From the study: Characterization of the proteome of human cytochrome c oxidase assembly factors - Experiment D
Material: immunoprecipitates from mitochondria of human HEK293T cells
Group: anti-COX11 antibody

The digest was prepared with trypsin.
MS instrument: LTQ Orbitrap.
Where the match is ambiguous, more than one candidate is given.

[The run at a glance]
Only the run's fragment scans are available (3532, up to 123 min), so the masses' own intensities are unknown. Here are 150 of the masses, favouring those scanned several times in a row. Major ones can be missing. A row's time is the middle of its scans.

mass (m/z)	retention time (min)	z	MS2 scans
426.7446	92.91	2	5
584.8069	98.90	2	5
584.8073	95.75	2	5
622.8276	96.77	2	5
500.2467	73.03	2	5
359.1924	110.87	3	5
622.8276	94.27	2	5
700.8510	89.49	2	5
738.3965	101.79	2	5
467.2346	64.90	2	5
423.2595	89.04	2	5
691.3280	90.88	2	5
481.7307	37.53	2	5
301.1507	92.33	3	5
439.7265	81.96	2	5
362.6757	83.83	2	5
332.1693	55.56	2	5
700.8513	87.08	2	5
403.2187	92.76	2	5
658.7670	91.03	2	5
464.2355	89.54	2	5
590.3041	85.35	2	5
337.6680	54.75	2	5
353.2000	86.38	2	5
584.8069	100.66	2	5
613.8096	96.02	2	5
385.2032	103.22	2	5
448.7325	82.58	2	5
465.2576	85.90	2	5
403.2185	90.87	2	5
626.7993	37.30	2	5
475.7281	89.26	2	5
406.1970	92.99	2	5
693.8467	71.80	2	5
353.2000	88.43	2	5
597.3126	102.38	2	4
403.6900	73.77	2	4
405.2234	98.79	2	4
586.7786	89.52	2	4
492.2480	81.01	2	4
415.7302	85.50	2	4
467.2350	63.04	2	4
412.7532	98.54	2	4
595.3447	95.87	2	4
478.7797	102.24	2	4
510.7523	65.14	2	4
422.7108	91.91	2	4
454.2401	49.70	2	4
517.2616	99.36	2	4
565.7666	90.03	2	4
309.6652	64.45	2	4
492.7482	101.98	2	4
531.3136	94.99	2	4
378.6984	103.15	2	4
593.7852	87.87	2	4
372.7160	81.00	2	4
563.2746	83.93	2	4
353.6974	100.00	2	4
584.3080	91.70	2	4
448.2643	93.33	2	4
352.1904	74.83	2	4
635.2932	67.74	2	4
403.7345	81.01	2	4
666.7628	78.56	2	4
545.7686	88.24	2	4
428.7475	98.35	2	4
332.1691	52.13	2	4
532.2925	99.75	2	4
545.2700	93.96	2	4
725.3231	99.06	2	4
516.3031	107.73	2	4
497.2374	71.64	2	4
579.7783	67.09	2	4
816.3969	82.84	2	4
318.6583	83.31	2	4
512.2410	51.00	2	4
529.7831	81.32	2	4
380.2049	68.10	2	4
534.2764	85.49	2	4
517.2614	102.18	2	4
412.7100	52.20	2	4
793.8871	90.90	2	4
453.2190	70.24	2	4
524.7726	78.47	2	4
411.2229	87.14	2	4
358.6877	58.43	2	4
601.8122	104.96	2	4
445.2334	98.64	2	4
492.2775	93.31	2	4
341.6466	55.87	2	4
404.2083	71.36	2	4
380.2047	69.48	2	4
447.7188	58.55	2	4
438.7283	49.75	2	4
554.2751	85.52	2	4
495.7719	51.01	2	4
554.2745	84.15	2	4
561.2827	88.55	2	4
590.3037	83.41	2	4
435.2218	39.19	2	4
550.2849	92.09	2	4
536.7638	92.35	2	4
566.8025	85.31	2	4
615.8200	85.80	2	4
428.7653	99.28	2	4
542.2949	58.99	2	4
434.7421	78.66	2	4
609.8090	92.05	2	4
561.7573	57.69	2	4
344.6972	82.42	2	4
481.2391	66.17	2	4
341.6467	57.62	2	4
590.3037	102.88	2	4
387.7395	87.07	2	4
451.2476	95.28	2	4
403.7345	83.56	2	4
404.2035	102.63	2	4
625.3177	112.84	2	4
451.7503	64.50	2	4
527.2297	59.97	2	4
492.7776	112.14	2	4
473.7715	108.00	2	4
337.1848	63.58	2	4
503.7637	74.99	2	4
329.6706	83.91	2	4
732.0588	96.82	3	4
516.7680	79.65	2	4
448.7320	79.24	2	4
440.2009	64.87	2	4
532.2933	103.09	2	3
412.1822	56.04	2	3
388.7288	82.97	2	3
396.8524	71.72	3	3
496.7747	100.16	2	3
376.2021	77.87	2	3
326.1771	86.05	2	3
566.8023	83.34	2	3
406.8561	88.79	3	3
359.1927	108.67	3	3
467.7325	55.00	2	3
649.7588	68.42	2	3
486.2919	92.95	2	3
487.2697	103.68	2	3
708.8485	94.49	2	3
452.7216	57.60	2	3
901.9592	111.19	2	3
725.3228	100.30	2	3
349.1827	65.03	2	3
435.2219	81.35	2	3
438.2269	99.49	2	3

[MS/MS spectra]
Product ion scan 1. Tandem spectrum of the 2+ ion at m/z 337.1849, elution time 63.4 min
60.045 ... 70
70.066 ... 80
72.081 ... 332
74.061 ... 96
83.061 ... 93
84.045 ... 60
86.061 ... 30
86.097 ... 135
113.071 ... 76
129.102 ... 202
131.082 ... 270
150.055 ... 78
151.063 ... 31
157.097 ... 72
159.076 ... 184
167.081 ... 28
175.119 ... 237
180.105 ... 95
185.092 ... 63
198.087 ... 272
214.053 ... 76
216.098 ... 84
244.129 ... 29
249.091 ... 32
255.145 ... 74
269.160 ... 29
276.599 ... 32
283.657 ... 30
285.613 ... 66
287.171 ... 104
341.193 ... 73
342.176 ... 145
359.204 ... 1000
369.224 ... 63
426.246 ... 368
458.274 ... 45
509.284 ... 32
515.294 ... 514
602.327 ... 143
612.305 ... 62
Candidates, best first: {"SAGVPSR": "85%"}
From: Polypyrimidine tract-binding protein 1 (PTBP1, P26599)
Ion assignments: 175.12 (y1) | 359.20 (y3) | 458.27 (y4) | 515.29 (y5) | 159.08 (b2) | 216.10 (b3) | 341.19 (y3-H2O) | 342.18 (y3-NH3) | 198.09 (b3-H2O) | 60.05 (a1) | 131.08 (a2) | 129.10 (internal GV-CO) | 157.10 (internal GV) | 167.08 (internal PS-H2O) | 185.09 (internal PS) | 70.07 (Imm-P) | 72.08 (Imm-V)

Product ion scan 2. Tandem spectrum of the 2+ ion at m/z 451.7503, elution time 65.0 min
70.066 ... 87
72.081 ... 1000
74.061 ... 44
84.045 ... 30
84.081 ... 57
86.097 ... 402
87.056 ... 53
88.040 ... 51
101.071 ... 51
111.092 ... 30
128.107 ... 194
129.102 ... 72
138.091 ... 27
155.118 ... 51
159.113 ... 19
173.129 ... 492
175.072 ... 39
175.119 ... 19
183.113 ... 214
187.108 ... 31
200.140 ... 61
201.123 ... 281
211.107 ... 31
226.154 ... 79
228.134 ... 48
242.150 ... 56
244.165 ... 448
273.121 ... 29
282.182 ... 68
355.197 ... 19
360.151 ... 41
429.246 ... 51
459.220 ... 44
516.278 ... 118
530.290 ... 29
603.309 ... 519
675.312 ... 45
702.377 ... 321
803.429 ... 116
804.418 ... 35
Candidates, best first: {"SIVSSPQGK": "99%"}
From: Polycystin-2-like protein 1 (PKD2L1, Q9P0L9)
Ion assignments: 429.25 (y4) | 516.28 (y5) | 603.31 (y6) | 702.38 (y7) | 201.12 (b2) | 129.10 (y1-H2O) | 187.11 (y2-NH3) | 183.11 (b2-H2O) | 282.18 (b3-H2O) | 173.13 (a2) | 175.07 (internal SS) | 70.07 (Imm-P) | 72.08 (Imm-V) | 84.05 (Imm-Q-NH3) | 84.08 (Imm-K-NH3) | 86.10 (Imm-L/I) | 101.07 (Imm-Q)

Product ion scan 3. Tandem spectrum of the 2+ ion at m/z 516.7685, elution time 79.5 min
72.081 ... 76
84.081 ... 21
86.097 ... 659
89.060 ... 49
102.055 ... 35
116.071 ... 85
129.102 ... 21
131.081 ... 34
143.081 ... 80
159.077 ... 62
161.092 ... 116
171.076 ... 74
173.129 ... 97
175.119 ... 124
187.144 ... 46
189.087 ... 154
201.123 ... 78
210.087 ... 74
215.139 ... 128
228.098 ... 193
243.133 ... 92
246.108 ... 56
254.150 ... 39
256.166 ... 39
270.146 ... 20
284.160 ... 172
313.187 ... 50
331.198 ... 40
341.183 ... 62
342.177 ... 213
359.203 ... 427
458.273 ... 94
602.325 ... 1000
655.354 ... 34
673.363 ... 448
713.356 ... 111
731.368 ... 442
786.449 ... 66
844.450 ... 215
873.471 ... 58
Candidates, best first: {"STLESGVPSR": "99%"}
Ion assignments: 175.12 (y1) | 359.20 (y3) | 458.27 (y4) | 602.33 (y6) | 731.37 (y7) | 844.45 (y8) | 189.09 (b2) | 342.18 (y3-NH3) | 713.36 (y7-H2O) | 171.08 (b2-H2O) | 284.16 (b3-H2O) | 161.09 (a2) | 187.14 (internal TL-CO) | 215.14 (internal TL) | 243.13 (internal LE) | 254.15 (internal GVP) | 341.18 (internal SGVP) | 72.08 (Imm-V) | 86.10 (Imm-L/I) | 102.06 (Imm-E)

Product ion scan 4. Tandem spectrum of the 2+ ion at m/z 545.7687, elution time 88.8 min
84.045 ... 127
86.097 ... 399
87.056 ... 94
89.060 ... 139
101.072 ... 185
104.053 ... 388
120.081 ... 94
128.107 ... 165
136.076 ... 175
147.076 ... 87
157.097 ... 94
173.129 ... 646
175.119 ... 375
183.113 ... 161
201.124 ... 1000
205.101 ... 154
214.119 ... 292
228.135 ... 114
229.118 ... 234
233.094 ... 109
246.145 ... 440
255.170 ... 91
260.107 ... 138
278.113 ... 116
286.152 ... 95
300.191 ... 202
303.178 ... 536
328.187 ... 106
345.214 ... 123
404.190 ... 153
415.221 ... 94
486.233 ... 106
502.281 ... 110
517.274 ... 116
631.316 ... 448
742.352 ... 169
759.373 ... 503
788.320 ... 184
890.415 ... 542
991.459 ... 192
Candidates, best first: {"VTMQNLNDR": "99%"}
From: Keratin, type I cytoskeletal 10 (KRT10, P13645) (or a close relative), a common contaminant
Ion assignments: 175.12 (y1) | 404.19 (y3) | 517.27 (y4) | 631.32 (y5) | 759.37 (y6) | 890.42 (y7) | 991.46 (y8) | 201.12 (b2) | 742.35 (y6-NH3) | 183.11 (b2-H2O) | 173.13 (a2) | 205.10 (internal TM-CO) | 228.14 (internal NL) | 233.09 (internal TM) | 260.11 (internal MQ) | 84.05 (Imm-Q-NH3) | 86.10 (Imm-L/I) | 87.06 (Imm-N) | 101.07 (Imm-Q) | 104.05 (Imm-M)

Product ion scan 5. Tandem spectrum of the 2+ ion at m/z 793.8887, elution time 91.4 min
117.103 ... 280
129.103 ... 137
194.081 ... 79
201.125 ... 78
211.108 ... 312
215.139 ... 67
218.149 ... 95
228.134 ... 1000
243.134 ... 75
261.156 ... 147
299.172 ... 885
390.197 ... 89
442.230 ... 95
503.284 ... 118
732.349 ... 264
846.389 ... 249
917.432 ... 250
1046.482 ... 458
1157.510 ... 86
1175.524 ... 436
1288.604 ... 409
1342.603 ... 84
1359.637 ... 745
Candidates, best first: {"VQALEEANNDLENK": "99%"}
From: Keratin, type I cytoskeletal 9 (KRT9, P35527) (or a close relative), a common contaminant
Ion assignments: 261.16 (y2) | 390.20 (y3) | 503.28 (y4) | 732.35 (y6) | 846.39 (y7) | 917.43 (y8) | 1046.48 (y9) | 1175.52 (y10) | 1288.60 (y11) | 1359.64 (y12) | 228.13 (b2) | 299.17 (b3) | 129.10 (y1-H2O) | 1157.51 (y10-H2O) | 1342.60 (y12-NH3) | 211.11 (b2-NH3) | 215.14 (internal LE-CO) | 243.13 (internal LE) | 442.23 (internal QALE)

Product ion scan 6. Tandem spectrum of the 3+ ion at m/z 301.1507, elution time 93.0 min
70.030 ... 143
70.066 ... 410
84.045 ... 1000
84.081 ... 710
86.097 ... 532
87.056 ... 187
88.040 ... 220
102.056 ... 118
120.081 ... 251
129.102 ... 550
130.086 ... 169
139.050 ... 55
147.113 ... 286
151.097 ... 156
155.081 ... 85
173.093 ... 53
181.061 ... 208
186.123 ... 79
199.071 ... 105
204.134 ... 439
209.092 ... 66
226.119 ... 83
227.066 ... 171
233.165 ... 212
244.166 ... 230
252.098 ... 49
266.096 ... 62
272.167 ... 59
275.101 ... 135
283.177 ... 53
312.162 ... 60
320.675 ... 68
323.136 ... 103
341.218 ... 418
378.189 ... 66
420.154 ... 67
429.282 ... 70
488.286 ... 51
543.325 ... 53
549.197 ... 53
Candidates, best first: {"EDNNKPGK": "99%"}
From: Immunoglobulin G-binding protein A (spa, P38507, Staphylococcus aureus), a common contaminant
Ion assignments: 147.11 (y1) | 204.13 (y2) | 151.10 (y3++) | 429.28 (y4) | 543.33 (y5) | 272.17 (y5++) | 129.10 (y1-H2O) | 130.09 (y1-NH3) | 186.12 (y2-H2O) | 283.18 (y3-H2O) | 320.68 (y6-NH3++) | 378.19 (y7-NH3++) | 227.07 (b2-H2O) | 102.06 (a1) | 70.07 (Imm-P) | 84.05 (Imm-E-H2O) | 84.08 (Imm-K-NH3) | 87.06 (Imm-N) | 88.04 (Imm-D)

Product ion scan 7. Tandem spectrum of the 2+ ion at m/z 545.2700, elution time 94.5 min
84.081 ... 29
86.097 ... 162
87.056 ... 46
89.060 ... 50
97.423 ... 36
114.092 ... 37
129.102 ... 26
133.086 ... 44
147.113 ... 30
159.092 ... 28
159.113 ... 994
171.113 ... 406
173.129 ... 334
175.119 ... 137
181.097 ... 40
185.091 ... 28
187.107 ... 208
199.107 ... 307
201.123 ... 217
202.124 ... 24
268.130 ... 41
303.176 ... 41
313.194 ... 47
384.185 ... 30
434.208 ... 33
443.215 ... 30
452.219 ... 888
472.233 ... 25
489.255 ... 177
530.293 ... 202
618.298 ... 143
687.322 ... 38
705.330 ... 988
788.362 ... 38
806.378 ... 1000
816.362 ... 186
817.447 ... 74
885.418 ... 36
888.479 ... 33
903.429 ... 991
Candidates, best first: {"SVPTSEWQR": "99%"}
Ion assignments: 175.12 (y1) | 303.18 (y2) | 489.26 (y3) | 618.30 (y4) | 705.33 (y5) | 806.38 (y6) | 903.43 (y7) | 452.22 (y7++) | 187.11 (b2) | 687.32 (y5-H2O) | 788.36 (y6-H2O) | 885.42 (y7-H2O) | 443.22 (y7-H2O++) | 159.11 (a2) | 171.11 (internal PT-CO) | 181.10 (internal PT-H2O) | 199.11 (internal PT) | 159.09 (Imm-W)

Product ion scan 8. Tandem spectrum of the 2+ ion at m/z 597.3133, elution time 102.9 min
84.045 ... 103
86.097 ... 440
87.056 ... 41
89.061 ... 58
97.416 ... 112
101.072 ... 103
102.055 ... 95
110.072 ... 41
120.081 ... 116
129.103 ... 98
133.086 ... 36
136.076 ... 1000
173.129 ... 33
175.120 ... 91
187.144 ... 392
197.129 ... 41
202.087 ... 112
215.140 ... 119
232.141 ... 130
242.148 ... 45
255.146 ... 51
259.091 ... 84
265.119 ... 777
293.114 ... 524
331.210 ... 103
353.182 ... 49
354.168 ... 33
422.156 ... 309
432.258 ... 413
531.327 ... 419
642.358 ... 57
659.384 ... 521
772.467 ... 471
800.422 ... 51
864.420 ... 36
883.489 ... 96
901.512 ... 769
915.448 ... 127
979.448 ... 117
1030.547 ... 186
Candidates, best first: {"YEELQVTVGR": "99%"}
From: Keratin, type II cytoskeletal 2 epidermal (KRT2, P35908) (or a close relative), a common contaminant
Ion assignments: 175.12 (y1) | 232.14 (y2) | 331.21 (y3) | 432.26 (y4) | 531.33 (y5) | 659.38 (y6) | 772.47 (y7) | 901.51 (y8) | 1030.55 (y9) | 293.11 (b2) | 422.16 (b3) | 642.36 (y6-NH3) | 265.12 (a2) | 242.15 (internal LQ) | 259.09 (internal EE) | 84.05 (Imm-E-H2O) | 86.10 (Imm-L/I) | 101.07 (Imm-Q) | 102.06 (Imm-E) | 136.08 (Imm-Y)

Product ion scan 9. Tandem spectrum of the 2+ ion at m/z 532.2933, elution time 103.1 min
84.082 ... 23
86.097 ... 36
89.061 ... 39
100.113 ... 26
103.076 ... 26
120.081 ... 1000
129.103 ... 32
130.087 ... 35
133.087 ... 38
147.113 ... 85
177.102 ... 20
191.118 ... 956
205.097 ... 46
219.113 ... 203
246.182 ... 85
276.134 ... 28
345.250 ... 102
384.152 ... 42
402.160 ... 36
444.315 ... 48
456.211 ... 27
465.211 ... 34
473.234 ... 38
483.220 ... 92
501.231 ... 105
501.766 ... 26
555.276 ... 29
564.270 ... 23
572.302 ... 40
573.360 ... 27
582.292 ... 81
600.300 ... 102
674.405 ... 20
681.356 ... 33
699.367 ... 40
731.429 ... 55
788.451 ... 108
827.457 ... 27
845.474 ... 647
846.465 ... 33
Candidates, best first: {"AFGGGTEVVVK": "99%"}
Ion assignments: 147.11 (y1) | 246.18 (y2) | 345.25 (y3) | 444.32 (y4) | 573.36 (y5) | 674.41 (y6) | 731.43 (y7) | 788.45 (y8) | 845.47 (y9) | 219.11 (b2) | 276.13 (b3) | 129.10 (y1-H2O) | 130.09 (y1-NH3) | 827.46 (y9-H2O) | 191.12 (a2) | 177.10 (internal FG-CO) | 205.10 (internal FG) | 84.08 (Imm-K-NH3) | 120.08 (Imm-F)

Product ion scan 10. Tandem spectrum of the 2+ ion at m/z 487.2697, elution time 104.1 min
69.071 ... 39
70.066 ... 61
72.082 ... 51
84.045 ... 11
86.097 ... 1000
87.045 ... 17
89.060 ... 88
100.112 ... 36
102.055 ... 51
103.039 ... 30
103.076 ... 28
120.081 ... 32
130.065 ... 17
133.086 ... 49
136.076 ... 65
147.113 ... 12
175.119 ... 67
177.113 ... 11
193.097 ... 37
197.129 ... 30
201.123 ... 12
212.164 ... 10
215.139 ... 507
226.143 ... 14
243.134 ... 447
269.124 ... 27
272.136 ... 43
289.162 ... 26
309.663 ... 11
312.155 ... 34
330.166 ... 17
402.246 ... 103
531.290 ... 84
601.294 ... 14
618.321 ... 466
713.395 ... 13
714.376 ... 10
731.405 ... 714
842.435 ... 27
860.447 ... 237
Candidates, best first: {"IEISELNR": "99%"}
From: Keratin, type II cytoskeletal 1 (KRT1, P04264) (or a close relative), a common contaminant
Ion assignments: 175.12 (y1) | 289.16 (y2) | 402.25 (y3) | 531.29 (y4) | 618.32 (y5) | 309.66 (y5++) | 731.41 (y6) | 860.45 (y7) | 243.13 (b2) | 272.14 (y2-NH3) | 601.29 (y5-NH3) | 713.40 (y6-H2O) | 714.38 (y6-NH3) | 842.44 (y7-H2O) | 215.14 (a2) | 201.12 (internal IS) | 312.16 (internal EIS-H2O) | 330.17 (internal EIS) | 84.05 (Imm-E-H2O) | 86.10 (Imm-L/I) | 102.06 (Imm-E)

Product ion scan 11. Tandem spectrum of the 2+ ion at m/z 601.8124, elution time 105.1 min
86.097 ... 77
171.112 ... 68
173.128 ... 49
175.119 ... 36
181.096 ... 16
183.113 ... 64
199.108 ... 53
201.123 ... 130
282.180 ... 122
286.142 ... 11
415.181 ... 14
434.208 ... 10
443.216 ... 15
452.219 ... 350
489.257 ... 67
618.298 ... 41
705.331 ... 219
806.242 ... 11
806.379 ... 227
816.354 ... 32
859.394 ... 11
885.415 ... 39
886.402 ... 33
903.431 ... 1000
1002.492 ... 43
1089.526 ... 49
Compared with scan 7, this peptide measures about 113.08 Da heavier. The peaks in common include that scan's y1, y3, y4, y5, y6, y7 and y7++.
Candidates, best first: {"LSVPTSEWQR": "99%"}
Ion assignments: 175.12 (y1) | 489.26 (y3) | 618.30 (y4) | 705.33 (y5) | 806.38 (y6) | 903.43 (y7) | 452.22 (y7++) | 1002.49 (y8) | 1089.53 (y9) | 201.12 (b2) | 885.42 (y7-H2O) | 886.40 (y7-NH3) | 443.22 (y7-H2O++) | 183.11 (b2-H2O) | 282.18 (b3-H2O) | 173.13 (a2) | 171.11 (internal PT-CO) | 181.10 (internal PT-H2O) | 199.11 (internal PT) | 415.18 (internal PTSE) | 86.10 (Imm-L/I)

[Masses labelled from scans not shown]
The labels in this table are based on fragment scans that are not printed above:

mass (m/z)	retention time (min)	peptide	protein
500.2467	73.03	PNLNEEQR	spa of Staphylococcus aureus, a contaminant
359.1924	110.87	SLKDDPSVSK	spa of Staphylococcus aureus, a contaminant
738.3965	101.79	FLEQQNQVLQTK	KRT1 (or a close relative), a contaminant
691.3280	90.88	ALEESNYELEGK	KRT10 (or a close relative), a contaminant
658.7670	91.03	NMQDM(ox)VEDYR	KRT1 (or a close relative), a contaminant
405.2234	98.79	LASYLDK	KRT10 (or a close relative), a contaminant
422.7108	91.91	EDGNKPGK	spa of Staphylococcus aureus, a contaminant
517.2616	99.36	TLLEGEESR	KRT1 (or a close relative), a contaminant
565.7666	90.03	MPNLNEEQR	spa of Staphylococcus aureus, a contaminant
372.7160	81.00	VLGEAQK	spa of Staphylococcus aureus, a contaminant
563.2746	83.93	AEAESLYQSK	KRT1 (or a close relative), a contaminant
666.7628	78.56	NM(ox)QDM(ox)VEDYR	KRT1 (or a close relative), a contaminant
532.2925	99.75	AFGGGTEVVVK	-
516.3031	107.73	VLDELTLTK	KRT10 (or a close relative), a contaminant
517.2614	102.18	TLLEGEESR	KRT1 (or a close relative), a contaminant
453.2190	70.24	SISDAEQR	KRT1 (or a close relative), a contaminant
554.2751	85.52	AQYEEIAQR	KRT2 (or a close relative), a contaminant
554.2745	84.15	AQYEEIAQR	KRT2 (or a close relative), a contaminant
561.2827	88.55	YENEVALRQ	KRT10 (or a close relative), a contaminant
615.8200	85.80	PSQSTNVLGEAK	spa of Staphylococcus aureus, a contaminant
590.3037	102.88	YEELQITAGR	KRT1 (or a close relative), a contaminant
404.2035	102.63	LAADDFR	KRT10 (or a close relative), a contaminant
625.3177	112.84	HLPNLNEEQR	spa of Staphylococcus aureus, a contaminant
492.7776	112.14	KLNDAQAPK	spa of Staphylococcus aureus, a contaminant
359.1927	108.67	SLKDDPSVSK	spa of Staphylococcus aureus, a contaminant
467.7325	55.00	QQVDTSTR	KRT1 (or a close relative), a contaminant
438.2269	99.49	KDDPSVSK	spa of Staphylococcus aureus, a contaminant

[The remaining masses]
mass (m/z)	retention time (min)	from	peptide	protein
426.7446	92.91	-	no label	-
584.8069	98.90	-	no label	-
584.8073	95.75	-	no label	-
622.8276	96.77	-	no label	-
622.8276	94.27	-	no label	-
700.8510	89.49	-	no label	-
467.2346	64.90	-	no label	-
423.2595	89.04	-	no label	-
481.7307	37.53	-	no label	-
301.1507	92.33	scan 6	EDNNKPGK	spa of Staphylococcus aureus, a contaminant
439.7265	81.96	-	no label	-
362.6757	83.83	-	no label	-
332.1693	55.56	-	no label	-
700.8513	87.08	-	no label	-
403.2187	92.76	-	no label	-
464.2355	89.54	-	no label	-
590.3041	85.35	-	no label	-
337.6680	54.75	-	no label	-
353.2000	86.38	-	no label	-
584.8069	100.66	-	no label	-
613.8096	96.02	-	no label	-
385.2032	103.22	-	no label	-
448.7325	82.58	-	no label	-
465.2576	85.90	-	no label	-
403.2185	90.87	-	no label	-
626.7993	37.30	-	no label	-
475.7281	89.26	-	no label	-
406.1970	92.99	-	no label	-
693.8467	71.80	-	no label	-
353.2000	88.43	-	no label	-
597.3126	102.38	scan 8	YEELQVTVGR	KRT2 (or a close relative), a contaminant
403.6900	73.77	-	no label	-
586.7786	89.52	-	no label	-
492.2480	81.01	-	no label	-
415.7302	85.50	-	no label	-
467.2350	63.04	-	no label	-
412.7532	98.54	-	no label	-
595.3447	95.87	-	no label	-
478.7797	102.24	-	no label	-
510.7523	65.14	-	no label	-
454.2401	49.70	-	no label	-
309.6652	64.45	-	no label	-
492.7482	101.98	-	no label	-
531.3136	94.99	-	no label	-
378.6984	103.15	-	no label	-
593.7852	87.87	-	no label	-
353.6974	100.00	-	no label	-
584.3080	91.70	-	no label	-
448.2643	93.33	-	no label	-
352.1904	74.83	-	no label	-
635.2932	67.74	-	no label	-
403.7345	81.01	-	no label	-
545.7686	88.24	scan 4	VTMQNLNDR	KRT10 (or a close relative), a contaminant
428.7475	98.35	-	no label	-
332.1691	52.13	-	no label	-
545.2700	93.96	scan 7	SVPTSEWQR	-
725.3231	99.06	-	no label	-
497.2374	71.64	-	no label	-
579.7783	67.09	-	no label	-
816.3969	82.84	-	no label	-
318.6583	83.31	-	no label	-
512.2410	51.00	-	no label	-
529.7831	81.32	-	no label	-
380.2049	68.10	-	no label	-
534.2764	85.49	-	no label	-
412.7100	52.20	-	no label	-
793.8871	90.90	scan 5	VQALEEANNDLENK	KRT9 (or a close relative), a contaminant
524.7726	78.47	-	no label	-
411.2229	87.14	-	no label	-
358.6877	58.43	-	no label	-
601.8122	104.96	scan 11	LSVPTSEWQR	-
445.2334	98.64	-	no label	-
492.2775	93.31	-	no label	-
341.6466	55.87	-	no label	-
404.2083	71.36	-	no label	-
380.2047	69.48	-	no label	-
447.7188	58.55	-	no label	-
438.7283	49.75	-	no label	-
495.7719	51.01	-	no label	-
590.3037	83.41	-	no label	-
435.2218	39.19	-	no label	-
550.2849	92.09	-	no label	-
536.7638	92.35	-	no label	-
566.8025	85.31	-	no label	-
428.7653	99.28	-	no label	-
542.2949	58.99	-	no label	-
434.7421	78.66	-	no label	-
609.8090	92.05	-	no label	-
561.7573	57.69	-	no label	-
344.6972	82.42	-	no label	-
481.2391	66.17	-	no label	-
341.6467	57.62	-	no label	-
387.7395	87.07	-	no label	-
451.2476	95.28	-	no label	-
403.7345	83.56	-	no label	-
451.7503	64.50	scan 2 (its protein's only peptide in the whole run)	SIVSSPQGK	PKD2L1 (rests on one peptide)
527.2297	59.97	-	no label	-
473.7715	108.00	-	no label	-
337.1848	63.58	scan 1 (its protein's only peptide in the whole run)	SAGVPSR	PTBP1 (rests on one peptide)
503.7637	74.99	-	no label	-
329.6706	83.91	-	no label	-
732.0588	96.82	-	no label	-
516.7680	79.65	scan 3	STLESGVPSR	-
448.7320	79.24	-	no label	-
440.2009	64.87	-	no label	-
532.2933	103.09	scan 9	AFGGGTEVVVK	-
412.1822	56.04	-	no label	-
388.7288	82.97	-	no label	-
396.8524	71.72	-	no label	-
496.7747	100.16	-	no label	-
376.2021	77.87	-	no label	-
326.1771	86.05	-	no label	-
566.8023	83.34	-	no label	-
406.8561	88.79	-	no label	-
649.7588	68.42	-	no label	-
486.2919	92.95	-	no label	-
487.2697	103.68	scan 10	IEISELNR	KRT1 (or a close relative), a contaminant
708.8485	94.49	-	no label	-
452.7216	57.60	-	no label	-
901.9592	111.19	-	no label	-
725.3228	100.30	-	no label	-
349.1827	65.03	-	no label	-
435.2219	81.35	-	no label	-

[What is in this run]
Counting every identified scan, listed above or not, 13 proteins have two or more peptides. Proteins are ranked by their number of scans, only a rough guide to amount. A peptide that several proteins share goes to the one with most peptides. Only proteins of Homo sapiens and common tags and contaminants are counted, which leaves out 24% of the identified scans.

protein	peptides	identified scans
Immunoglobulin G-binding protein A (spa, P38507, Staphylococcus aureus), a common contaminant	36	282
Keratin, type II cytoskeletal 1 (KRT1, P04264), a common contaminant	22	105
Keratin, type I cytoskeletal 10 (KRT10, P13645), a common contaminant	20	88
Trypsin (P00761, Sus scrofa), a common contaminant	9	59
Keratin, type II cytoskeletal 2 epidermal (KRT2, P35908), a common contaminant	9	25
Keratin, type I cytoskeletal 9 (KRT9, P35527), a common contaminant	3	8
Succinate-semialdehyde dehydrogenase, mitochondrial (ALDH5A1, P51649)	3	7
60 kDa heat shock protein, mitochondrial (HSPD1, P10809)	2	6
Mitochondrial 10-formyltetrahydrofolate dehydrogenase (ALDH1L2, Q3SY69)	3	5
Cytochrome c oxidase assembly protein COX11, mitochondrial (COX11, Q9Y6N1)	3	4
Beta-casein (CSN2, P02666, Bos taurus), a common contaminant	2	4
Branched-chain alpha-ketoacid dehydrogenase kinase (BCKDK, O14874)	2	3
Alpha-S1-casein (CSN1S1, P02662, Bos taurus), a common contaminant	2	2